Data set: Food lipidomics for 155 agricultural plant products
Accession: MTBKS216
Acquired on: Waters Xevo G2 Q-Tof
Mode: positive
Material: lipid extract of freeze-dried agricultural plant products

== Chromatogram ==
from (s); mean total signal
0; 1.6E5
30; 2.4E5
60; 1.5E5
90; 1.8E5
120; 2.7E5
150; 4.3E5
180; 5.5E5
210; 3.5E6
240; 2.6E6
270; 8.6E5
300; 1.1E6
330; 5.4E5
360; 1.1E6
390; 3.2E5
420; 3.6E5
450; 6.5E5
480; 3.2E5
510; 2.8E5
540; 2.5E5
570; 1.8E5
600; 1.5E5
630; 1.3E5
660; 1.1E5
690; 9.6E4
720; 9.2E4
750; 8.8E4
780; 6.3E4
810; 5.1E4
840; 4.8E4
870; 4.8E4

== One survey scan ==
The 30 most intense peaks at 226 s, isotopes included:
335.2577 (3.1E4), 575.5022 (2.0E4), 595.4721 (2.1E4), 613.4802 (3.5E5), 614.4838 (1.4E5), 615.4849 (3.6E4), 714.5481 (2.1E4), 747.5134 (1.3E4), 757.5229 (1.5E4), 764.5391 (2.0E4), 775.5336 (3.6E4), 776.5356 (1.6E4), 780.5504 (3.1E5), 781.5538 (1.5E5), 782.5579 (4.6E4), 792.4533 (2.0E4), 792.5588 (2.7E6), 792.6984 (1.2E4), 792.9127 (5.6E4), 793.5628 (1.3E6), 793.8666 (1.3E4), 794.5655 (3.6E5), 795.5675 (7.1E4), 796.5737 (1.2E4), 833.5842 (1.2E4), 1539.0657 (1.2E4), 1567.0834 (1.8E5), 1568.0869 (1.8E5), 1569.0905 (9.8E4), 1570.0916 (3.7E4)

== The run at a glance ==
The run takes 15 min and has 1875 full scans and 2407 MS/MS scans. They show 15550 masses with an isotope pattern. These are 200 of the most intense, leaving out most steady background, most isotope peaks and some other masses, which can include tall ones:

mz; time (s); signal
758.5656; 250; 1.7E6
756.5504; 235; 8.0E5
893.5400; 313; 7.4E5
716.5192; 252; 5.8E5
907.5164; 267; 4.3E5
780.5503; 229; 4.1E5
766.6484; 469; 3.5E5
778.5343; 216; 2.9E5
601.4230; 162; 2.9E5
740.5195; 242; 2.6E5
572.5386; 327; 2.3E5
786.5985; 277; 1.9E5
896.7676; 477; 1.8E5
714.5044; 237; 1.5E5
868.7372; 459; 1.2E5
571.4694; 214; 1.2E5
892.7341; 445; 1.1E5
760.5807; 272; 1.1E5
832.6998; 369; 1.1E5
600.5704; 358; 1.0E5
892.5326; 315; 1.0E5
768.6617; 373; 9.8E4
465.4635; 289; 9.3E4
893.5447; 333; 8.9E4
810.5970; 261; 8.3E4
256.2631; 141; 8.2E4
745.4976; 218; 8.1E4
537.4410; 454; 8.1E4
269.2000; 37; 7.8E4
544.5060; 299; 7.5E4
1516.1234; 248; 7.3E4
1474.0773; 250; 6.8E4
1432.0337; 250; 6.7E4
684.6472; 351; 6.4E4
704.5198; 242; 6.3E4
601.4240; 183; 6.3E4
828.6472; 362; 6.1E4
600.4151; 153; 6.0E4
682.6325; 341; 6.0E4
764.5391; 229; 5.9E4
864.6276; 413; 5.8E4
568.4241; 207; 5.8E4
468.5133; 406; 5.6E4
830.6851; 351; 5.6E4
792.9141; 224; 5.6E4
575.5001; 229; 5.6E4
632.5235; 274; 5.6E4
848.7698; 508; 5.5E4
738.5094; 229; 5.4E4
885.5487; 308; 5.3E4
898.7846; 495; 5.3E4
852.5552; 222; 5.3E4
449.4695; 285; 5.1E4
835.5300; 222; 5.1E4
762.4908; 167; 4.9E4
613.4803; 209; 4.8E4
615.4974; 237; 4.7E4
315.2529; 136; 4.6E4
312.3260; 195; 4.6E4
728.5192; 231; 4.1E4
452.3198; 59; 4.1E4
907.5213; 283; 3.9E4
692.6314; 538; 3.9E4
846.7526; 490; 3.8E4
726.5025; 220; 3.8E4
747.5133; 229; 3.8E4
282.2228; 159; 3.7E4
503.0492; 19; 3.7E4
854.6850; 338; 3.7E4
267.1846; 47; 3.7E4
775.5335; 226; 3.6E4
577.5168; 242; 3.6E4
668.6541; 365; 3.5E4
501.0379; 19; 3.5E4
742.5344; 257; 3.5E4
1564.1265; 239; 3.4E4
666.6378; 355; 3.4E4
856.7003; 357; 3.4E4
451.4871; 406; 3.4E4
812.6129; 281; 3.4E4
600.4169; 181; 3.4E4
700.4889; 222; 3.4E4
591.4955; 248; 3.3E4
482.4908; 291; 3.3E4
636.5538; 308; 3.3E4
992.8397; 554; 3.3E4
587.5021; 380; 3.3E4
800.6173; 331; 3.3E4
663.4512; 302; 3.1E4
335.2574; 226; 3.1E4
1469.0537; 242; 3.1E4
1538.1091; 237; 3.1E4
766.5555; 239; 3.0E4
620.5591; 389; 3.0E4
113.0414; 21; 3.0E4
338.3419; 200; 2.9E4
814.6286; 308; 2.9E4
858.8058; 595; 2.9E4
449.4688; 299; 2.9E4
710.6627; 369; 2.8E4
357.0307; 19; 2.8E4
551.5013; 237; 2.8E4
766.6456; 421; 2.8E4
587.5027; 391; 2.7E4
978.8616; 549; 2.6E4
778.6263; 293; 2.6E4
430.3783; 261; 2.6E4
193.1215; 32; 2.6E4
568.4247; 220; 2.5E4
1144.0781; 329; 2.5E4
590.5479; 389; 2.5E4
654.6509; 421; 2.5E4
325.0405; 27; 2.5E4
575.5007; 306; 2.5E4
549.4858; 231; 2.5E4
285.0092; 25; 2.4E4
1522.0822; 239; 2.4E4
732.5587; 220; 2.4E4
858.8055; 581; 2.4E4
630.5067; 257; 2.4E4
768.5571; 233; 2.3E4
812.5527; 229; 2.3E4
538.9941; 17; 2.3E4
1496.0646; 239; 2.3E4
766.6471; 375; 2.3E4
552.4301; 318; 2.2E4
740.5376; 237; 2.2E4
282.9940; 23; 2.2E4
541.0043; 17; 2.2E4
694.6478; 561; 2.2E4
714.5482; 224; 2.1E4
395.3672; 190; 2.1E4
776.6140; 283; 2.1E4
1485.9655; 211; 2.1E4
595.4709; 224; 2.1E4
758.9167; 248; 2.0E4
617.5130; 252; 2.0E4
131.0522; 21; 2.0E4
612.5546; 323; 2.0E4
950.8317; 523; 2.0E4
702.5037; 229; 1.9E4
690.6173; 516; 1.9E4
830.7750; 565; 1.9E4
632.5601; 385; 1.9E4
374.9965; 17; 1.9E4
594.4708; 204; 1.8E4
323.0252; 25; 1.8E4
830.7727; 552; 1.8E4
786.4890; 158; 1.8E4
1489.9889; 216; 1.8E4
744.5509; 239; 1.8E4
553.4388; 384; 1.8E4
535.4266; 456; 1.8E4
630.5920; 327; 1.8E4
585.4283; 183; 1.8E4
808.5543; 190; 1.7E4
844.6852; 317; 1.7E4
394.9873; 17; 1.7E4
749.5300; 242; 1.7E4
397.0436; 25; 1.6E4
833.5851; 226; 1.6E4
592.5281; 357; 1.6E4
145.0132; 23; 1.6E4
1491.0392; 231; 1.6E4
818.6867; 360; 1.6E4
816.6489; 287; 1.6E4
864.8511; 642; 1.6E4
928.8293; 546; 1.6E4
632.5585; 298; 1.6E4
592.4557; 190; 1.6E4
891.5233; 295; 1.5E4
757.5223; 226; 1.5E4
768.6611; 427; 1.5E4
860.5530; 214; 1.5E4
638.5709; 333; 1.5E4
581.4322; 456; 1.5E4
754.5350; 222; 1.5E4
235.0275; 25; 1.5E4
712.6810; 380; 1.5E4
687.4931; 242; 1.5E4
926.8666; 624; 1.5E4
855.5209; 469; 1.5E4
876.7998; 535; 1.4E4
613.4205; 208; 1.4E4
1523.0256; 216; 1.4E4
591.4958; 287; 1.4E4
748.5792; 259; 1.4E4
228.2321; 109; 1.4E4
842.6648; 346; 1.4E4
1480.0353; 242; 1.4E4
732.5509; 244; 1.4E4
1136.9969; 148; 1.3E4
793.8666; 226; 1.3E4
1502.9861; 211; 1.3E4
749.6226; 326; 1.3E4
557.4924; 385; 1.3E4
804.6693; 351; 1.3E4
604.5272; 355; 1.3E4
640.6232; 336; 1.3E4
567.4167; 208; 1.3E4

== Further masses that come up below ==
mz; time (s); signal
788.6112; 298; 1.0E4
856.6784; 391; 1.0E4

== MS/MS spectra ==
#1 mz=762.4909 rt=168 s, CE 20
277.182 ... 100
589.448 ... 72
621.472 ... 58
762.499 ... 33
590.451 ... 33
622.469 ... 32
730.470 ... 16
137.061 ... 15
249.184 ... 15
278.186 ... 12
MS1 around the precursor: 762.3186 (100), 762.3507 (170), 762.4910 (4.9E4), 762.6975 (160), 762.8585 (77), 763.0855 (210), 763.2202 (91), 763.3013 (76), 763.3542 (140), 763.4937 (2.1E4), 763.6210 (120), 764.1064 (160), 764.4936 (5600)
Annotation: A weak lead: PE 34:3;O3, C39H72NO11P, [M+H]+. (p = 0.58).
Annotated peaks:
  137.061 C8H9O2+
  249.184 C16H25O2+
  277.182 C17H25O3+
  589.448 C36H61O6+
  621.472 C37H65O7+
  622.469 C36H64NO7+
  730.470 C38H69NO10P+
  762.499 C39H73NO11P+ (precursor)

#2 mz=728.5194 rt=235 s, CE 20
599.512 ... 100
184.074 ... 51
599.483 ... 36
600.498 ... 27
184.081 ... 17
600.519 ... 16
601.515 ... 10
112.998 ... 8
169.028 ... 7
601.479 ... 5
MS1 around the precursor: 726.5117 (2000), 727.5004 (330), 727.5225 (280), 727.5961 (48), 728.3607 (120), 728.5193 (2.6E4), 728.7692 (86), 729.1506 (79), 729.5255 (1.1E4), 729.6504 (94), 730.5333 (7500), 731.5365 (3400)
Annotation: PC 32:3, C40H74NO8P, [M+H]+; phosphatidylcholine by its class-specific fragments.
Annotated peaks:
  112.998 CH6O4P+
  599.483 C35H68O5P+
  600.498 C38H66NO4+

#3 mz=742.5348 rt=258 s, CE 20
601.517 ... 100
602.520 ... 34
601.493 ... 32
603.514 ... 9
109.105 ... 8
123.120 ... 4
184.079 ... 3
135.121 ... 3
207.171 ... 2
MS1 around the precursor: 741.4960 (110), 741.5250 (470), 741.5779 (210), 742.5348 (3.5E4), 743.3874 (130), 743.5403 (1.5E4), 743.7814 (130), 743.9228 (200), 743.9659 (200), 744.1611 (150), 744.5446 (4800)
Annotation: Level 3: PE 36:3 | C41H76NO8P | [M+H]+.
Annotated peaks:
  601.493 C35H70O5P+
  601.517 C39H69O4+

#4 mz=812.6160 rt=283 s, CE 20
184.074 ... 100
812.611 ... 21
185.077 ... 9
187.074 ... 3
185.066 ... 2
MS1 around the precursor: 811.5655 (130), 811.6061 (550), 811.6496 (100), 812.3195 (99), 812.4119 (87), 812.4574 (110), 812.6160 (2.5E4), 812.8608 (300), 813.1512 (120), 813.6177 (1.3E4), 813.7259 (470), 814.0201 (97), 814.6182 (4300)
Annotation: [M+H]+ of PC 38:3, C46H86NO8P. (p = 0.99)

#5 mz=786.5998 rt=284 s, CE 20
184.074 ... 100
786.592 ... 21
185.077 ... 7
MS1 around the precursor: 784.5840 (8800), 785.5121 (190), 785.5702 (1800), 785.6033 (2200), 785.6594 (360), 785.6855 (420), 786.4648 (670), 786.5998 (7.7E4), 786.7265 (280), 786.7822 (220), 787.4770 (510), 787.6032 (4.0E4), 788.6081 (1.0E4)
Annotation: phosphatidylcholine; PC 36:2; C44H84NO8P; [M+H]+.

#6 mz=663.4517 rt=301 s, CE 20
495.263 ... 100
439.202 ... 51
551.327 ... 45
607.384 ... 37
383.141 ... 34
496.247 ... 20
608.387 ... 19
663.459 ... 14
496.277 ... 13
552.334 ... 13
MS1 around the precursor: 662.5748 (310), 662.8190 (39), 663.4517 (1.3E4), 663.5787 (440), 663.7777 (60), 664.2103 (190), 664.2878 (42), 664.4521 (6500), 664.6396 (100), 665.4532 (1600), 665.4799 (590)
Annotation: [M+H]+, C42H63O4P, CC(C)(C)c1ccc(OP(=O)(Oc2ccc(C(C)(C)C)cc2C(C)(C)C)Oc2ccc(C(C)(C)C)cc2C(C)(C)C)c(C(C)(C)C)c1, Tris(2,4-di-tert-butylphenyl)phosphate [level 2].
Annotated peaks:
  383.141 C22H24O4P+
  439.202 C26H32O4P+
  495.263 C30H40O4P+
  551.327 C34H48O4P+
  663.459 C42H64O4P+ (precursor)

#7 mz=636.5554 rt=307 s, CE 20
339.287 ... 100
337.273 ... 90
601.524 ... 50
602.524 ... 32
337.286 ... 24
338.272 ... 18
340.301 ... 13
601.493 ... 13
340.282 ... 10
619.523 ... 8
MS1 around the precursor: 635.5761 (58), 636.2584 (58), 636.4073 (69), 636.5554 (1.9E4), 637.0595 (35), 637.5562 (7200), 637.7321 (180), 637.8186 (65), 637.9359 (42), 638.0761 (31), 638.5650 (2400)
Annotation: Level 3: DG 18:1_18:2 | C39H70O5 | [M+NH4]+.
Annotated peaks:
  337.273 C21H37O3+
  337.286 C25H37+
  338.272 C20H36NO3+
  339.287 C21H39O3+
  340.282 C20H38NO3+
  340.301 C24H38N+
  601.524 C39H69O4+
  619.523 C39H71O5+

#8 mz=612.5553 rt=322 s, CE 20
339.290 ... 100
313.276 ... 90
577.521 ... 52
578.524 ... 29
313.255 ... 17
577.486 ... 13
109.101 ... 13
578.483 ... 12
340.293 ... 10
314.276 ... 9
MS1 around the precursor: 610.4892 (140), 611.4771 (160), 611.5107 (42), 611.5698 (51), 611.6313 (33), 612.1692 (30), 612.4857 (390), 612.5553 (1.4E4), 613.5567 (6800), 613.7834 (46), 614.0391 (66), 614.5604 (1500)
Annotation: [M+NH4]+ of DG 16:0_18:1, C37H70O5 (rule-based lipid annotation). Double-bond positions are not determined.
Annotated peaks:
  109.101 C8H13+
  313.255 C22H33O+
  313.276 C19H37O3+
  339.290 C21H39O3+
  577.521 C37H69O4+

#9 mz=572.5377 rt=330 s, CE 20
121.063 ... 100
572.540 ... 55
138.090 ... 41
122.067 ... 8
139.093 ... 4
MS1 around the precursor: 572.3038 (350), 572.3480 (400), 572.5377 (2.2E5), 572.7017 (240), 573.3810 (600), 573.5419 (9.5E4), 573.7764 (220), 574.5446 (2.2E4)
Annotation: Level 2: N-[2-(4-hydroxyphenyl)ethyl]triacontanamide | C38H69NO2 | [M+H]+ | CCCCCCCCCCCCCCCCCCCCCCCCCCCCCC(=O)NCCc1ccc(O)cc1 Chain isomers are possible.
Annotated peaks:
  121.063 C8H9O+
  138.090 C8H12NO+
  572.540 C38H70NO2+ (precursor)

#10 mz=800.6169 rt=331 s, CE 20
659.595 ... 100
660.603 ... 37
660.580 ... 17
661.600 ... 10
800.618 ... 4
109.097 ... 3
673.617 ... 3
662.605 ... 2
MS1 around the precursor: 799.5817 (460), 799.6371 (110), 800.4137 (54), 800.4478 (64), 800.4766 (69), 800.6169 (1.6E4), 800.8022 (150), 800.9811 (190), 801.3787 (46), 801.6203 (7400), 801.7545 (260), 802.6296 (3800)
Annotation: Fragments are those of a phosphatidylethanolamine. Mass fits PE 40:2, C45H86NO8P, as [M+H]+.
Annotated peaks:
  659.595 C43H79O4+
  660.603 C39H83NO4P+
  800.618 C45H87NO8P+ (precursor)

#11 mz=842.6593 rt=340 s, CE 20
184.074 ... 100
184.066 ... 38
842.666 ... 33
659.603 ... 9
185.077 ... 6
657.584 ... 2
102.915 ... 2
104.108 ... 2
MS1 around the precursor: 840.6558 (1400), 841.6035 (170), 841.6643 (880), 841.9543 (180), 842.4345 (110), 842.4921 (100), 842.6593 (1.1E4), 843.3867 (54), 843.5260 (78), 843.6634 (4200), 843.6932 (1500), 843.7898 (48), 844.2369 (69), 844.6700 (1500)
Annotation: phosphatidylcholine; PC 40:2; C48H92NO8P; [M+H]+. Only the total of carbons and double bonds is known.

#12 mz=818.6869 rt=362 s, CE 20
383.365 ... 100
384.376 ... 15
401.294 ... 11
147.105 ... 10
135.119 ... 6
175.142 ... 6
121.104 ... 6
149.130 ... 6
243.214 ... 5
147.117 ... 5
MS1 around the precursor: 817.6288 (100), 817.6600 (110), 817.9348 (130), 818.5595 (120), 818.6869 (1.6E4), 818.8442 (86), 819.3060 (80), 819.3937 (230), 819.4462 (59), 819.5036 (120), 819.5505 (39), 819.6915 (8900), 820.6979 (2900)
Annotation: Formula C50H88O7, ion [M+NH4]+. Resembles Glucopyranoside, (3beta,24R)-ergost-5-en-3-yl, 6-hexadecanoate (CC12CCC3C(CC=C4CC(OC5OC(COC(=O)CCCCCCCCCCCCCCC)C(O)C(O)C5O)CCC43C)C1CCC2C(C)CCC(C)C(C)C) but not peak for peak; possibly an isomer. Chain isomers are possible.
Annotated peaks:
  147.117 C11H15+
  383.365 C28H47+

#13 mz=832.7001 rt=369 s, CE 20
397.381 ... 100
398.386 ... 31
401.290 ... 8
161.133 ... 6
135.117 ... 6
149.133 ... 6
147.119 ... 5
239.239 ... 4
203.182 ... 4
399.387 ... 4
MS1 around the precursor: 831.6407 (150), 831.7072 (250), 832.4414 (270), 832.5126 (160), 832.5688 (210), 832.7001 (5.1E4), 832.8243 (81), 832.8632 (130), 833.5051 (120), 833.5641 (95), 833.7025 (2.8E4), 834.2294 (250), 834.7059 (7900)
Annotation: C51H90O7, seen as [M+NH4]+. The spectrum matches Sitoindoside I, C12CC=C3CC(OC4OC(COC(=O)CCCCCCCCCCCCCCC)C(O)C(O)C4O)CCC3(C)C1CCC1(C)C(C(C)CCC(CC)C(C)C)CCC21 (MSI level 2). Chain, branch and double-bond positions are not determined.
Annotated peaks:
  135.117 C10H15+
  149.133 C11H17+
  161.133 C12H17+
  239.239 C16H31O+
  397.381 C29H49+
  401.290 C22H41O6+

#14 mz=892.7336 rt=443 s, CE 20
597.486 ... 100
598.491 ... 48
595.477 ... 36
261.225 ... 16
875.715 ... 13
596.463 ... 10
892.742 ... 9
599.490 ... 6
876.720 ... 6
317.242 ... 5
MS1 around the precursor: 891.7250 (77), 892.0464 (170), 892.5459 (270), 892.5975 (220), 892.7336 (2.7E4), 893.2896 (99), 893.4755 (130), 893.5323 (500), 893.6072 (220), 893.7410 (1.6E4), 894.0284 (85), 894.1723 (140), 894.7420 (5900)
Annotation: Level 3: TG 54:8 | C57H94O6 | [M+NH4]+.
Annotated peaks:
  595.477 C39H63O4+
  596.463 C38H62NO4+
  597.486 C39H65O4+
  875.715 C57H95O6+
  892.742 C57H98NO6+ (precursor)

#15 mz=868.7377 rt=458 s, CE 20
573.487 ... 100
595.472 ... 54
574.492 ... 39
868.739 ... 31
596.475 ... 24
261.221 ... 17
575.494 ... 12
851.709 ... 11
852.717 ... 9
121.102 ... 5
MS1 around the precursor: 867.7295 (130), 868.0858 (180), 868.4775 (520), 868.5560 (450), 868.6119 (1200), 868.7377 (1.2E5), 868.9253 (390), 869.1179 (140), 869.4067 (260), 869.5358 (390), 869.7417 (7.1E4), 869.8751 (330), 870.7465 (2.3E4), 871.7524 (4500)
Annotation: Level 3: TG 52:6 | C55H94O6 | [M+NH4]+.
Annotated peaks:
  121.102 C9H13+
  261.221 C18H29O+
  573.487 C37H65O4+
  595.472 C39H63O4+
  851.709 C55H95O6+
  868.739 C55H98NO6+ (precursor)

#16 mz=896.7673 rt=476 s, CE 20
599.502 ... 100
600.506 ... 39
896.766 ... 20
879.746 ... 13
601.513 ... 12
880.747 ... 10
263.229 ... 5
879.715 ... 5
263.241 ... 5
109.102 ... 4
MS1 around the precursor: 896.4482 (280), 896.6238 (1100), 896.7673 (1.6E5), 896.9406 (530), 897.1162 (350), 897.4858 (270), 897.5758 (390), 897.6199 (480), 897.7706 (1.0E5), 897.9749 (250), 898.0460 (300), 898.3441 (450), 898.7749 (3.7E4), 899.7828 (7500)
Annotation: Level 3: TG 54:6 | C57H98O6 | [M+NH4]+.
Annotated peaks:
  599.502 C39H67O4+
  601.513 C39H69O4+
  879.746 C57H99O6+
  880.747 C56H98NO6+
  896.766 C57H102NO6+ (precursor)

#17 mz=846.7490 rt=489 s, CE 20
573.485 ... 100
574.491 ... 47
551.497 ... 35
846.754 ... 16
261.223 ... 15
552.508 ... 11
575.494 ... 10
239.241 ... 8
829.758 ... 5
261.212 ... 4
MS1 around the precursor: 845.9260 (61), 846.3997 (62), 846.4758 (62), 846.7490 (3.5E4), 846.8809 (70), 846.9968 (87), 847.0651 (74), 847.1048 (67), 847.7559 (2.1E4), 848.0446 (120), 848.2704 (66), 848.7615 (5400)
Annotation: [M+NH4]+ of TG 50:3, C53H96O6 (rule-based lipid annotation).
Annotated peaks:
  261.223 C18H29O+
  551.497 C35H67O4+
  573.485 C37H65O4+
  846.754 C53H100NO6+ (precursor)

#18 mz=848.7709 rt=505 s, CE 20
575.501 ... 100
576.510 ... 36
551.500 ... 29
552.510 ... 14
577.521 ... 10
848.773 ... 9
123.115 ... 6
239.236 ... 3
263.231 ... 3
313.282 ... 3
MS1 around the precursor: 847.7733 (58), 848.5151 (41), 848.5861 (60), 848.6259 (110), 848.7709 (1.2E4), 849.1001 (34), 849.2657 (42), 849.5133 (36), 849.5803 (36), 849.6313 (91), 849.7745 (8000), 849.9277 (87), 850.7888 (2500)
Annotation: Lipid: TG 50:2 (C53H98O6, [M+NH4]+).
Annotated peaks:
  551.500 C35H67O4+
  575.501 C37H67O4+
  577.521 C37H69O4+
  848.773 C53H102NO6+ (precursor)

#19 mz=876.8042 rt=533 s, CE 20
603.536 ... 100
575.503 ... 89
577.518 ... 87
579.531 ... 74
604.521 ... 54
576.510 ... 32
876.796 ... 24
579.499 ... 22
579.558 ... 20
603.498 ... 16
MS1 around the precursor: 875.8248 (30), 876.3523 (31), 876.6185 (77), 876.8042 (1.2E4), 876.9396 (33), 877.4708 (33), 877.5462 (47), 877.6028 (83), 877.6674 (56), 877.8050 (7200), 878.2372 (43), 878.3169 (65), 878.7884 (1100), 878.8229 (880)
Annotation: Lipid: TG 52:2 (C55H102O6, [M+NH4]+).
Annotated peaks:
  575.503 C37H67O4+
  577.518 C37H69O4+
  579.499 C36H67O5+
  579.531 C37H71O4+
  603.536 C39H71O4+
  876.796 C55H106NO6+ (precursor)

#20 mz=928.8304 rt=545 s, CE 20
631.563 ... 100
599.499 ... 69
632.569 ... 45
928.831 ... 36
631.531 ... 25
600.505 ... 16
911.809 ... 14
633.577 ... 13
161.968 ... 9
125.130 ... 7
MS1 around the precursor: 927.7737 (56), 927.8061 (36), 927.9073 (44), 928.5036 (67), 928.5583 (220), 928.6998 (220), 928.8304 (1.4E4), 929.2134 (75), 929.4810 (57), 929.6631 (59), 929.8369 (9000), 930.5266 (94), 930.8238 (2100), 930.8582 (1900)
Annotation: [M+NH4]+ of TG 56:4, C59H106O6 (rule-based lipid annotation).
Annotated peaks:
  599.499 C39H67O4+
  631.531 C40H71O5+
  631.563 C41H75O4+
  633.577 C41H77O4+
  911.809 C59H107O6+
  928.831 C59H110NO6+ (precursor)

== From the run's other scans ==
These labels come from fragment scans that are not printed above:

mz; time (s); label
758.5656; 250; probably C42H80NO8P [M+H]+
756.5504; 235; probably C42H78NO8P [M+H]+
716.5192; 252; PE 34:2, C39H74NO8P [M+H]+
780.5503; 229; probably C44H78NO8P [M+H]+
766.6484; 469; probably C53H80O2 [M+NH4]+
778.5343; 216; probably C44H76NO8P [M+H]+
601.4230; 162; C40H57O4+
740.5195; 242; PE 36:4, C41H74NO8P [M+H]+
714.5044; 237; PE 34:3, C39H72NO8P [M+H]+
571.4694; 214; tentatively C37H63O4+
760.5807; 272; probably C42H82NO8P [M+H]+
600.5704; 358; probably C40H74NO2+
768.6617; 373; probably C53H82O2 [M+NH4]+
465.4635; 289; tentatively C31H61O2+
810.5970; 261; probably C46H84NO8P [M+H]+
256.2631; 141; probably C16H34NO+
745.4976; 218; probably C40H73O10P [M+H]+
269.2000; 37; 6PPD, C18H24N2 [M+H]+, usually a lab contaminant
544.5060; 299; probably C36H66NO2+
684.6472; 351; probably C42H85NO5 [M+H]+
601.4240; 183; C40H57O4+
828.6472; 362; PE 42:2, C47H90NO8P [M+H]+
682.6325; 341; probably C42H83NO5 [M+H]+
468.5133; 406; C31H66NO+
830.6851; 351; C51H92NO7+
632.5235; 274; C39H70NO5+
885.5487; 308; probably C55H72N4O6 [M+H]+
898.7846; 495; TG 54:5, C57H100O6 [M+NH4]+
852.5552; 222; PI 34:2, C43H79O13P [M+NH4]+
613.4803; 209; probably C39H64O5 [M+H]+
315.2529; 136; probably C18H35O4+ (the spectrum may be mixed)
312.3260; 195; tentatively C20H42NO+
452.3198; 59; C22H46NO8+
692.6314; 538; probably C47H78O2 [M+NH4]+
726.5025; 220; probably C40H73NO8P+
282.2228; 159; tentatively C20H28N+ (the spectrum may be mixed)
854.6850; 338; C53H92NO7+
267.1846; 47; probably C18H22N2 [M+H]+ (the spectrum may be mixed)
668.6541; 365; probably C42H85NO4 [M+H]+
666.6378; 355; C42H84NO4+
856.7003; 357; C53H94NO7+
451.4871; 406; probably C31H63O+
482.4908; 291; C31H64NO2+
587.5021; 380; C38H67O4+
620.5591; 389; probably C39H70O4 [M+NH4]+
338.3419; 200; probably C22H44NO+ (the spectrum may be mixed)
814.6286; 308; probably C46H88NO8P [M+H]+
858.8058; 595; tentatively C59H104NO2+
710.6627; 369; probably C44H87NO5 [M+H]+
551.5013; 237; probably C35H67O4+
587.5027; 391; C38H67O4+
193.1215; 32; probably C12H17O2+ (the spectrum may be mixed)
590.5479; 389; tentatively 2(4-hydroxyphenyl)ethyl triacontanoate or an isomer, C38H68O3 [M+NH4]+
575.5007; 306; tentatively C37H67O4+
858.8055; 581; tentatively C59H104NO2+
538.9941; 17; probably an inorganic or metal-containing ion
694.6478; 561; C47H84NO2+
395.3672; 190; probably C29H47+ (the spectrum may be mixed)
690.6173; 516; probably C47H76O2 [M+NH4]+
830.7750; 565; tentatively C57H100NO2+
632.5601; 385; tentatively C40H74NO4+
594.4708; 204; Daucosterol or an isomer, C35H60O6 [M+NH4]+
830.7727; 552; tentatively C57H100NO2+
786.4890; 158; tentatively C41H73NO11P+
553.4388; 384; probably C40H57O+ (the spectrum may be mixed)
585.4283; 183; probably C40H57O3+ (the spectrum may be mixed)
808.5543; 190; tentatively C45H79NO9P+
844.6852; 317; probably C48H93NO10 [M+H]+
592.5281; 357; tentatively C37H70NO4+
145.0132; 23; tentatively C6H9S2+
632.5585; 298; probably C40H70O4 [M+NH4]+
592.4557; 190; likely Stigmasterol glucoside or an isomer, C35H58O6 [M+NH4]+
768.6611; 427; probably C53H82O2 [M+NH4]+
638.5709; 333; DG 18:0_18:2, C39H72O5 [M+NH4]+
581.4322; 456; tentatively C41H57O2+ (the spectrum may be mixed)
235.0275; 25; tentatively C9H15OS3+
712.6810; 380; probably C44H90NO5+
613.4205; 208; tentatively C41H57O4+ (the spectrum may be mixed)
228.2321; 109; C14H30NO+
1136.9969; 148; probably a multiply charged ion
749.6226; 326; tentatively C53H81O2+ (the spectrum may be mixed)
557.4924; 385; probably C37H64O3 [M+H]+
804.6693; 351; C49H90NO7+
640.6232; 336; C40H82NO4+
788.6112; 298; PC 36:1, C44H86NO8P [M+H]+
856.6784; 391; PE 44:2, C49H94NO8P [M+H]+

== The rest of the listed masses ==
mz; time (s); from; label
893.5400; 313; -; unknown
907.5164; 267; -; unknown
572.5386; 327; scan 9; putatively N-[2-(4-hydroxyphenyl)ethyl]triacontanamide or an isomer, C38H69NO2 [M+H]+
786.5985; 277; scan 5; PC 36:2, C44H84NO8P [M+H]+
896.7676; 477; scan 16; TG 54:6, C57H98O6 [M+NH4]+
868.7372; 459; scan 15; TG 52:6, C55H94O6 [M+NH4]+
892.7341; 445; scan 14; TG 54:8, C57H94O6 [M+NH4]+
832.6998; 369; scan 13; putatively Sitoindoside I or an isomer, C51H90O7 [M+NH4]+
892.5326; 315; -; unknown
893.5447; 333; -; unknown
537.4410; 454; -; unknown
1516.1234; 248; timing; probably [2M+H]+ of the molecule that gives 758.5656 (C42H80NO8P)
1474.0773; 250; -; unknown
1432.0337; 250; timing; probably [2M+H]+ of the molecule that gives 716.5192 (PE 34:2)
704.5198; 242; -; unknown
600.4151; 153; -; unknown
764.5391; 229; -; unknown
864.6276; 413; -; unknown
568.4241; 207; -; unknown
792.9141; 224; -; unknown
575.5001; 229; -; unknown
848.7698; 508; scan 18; TG 50:2, C53H98O6 [M+NH4]+
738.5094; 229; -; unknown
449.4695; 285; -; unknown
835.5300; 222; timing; probably [M+H]+ of the molecule that gives 852.5552 (PI 34:2)
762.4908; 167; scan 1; tentatively PE 34:3;O3, C39H72NO11P [M+H]+
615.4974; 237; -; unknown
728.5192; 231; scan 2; PC 32:3, C40H74NO8P [M+H]+
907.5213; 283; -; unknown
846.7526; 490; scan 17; TG 50:3, C53H96O6 [M+NH4]+
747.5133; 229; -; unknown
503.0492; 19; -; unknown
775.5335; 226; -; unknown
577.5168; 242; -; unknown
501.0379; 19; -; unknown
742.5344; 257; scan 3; PE 36:3, C41H76NO8P [M+H]+
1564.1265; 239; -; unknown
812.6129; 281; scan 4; PC 38:3, C46H86NO8P [M+H]+
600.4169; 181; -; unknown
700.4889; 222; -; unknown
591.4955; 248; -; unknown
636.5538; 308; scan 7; DG 18:1_18:2, C39H70O5 [M+NH4]+
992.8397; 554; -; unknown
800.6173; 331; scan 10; PE 40:2, C45H86NO8P [M+H]+
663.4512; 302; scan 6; putatively Tris(2,4-di-tert-butylphenyl)phosphate, C42H63O4P [M+H]+, usually a lab contaminant
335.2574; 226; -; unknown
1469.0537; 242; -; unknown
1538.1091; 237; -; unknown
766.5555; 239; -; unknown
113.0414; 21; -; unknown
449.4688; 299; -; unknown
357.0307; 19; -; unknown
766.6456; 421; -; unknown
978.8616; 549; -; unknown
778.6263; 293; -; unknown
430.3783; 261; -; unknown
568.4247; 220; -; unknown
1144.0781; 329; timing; probably [2M+H]+ of the molecule that gives 572.5386 (putatively N-[2-(4-hydroxyphenyl)ethyl]triacontanamide or an isomer)
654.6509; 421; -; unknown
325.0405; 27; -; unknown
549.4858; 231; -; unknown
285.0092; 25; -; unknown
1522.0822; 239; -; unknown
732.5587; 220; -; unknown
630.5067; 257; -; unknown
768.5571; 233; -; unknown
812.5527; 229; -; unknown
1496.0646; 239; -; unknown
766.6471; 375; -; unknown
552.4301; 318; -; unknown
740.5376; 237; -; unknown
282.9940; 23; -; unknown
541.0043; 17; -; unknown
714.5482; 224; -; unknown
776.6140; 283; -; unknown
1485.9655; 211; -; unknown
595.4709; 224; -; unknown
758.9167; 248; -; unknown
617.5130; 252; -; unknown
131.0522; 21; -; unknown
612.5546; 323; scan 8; DG 16:0_18:1, C37H70O5 [M+NH4]+
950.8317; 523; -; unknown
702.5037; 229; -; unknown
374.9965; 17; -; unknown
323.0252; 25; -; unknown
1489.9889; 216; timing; probably [2M+H]+ of the molecule that gives 745.4976 (C40H73O10P)
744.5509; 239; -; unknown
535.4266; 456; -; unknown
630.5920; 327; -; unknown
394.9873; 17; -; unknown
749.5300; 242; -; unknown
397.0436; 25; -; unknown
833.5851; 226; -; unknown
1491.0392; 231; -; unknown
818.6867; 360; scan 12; tentatively Glucopyranoside, (3beta,24R)-ergost-5-en-3-yl, 6-hexadecanoate or an isomer, C50H88O7 [M+NH4]+
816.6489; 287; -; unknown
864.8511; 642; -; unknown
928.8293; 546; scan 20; TG 56:4, C59H106O6 [M+NH4]+
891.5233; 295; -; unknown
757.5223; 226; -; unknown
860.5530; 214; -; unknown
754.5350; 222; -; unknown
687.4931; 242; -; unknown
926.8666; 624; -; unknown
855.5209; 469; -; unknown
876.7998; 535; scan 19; TG 52:2, C55H102O6 [M+NH4]+
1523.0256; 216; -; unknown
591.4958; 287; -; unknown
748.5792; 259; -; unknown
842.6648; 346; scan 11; PC 40:2, C48H92NO8P [M+H]+
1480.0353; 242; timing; probably [2M+H]+ of the molecule that gives 740.5195 (PE 36:4)
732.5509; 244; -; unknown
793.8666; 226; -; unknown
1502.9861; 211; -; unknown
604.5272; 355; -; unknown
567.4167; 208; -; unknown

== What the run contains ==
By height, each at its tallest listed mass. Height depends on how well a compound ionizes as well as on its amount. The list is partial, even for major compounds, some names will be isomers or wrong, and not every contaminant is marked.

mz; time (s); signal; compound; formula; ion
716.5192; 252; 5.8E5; PE 34:2; C39H74NO8P; [M+H]+
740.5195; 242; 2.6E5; PE 36:4; C41H74NO8P; [M+H]+
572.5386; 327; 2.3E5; putatively N-[2-(4-hydroxyphenyl)ethyl]triacontanamide or an isomer; C38H69NO2; [M+H]+
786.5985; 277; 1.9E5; PC 36:2; C44H84NO8P; [M+H]+
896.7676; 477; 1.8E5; TG 54:6; C57H98O6; [M+NH4]+
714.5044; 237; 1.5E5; PE 34:3; C39H72NO8P; [M+H]+
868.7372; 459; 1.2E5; TG 52:6; C55H94O6; [M+NH4]+
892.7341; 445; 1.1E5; TG 54:8; C57H94O6; [M+NH4]+
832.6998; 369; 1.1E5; putatively Sitoindoside I or an isomer; C51H90O7; [M+NH4]+
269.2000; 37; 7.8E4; 6PPD, usually a lab contaminant; C18H24N2; [M+H]+
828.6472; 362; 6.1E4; PE 42:2; C47H90NO8P; [M+H]+
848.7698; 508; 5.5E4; TG 50:2; C53H98O6; [M+NH4]+
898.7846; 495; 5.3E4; TG 54:5; C57H100O6; [M+NH4]+
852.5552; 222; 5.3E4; PI 34:2; C43H79O13P; [M+NH4]+
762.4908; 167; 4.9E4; tentatively PE 34:3;O3; C39H72NO11P; [M+H]+
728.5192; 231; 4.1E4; PC 32:3; C40H74NO8P; [M+H]+
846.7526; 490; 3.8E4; TG 50:3; C53H96O6; [M+NH4]+
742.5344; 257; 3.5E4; PE 36:3; C41H76NO8P; [M+H]+
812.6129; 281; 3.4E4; PC 38:3; C46H86NO8P; [M+H]+
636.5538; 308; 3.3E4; DG 18:1_18:2; C39H70O5; [M+NH4]+
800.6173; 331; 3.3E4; PE 40:2; C45H86NO8P; [M+H]+
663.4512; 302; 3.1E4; putatively Tris(2,4-di-tert-butylphenyl)phosphate, usually a lab contaminant; C42H63O4P; [M+H]+
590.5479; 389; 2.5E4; tentatively 2(4-hydroxyphenyl)ethyl triacontanoate or an isomer; C38H68O3; [M+NH4]+
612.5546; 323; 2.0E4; DG 16:0_18:1; C37H70O5; [M+NH4]+
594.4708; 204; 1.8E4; Daucosterol or an isomer; C35H60O6; [M+NH4]+
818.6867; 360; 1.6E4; tentatively Glucopyranoside, (3beta,24R)-ergost-5-en-3-yl, 6-hexadecanoate or an isomer; C50H88O7; [M+NH4]+
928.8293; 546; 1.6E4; TG 56:4; C59H106O6; [M+NH4]+
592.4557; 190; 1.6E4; likely Stigmasterol glucoside or an isomer; C35H58O6; [M+NH4]+
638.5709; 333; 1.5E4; DG 18:0_18:2; C39H72O5; [M+NH4]+
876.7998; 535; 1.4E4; TG 52:2; C55H102O6; [M+NH4]+
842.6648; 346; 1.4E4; PC 40:2; C48H92NO8P; [M+H]+
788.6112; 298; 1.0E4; PC 36:1; C44H86NO8P; [M+H]+
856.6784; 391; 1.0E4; PE 44:2; C49H94NO8P; [M+H]+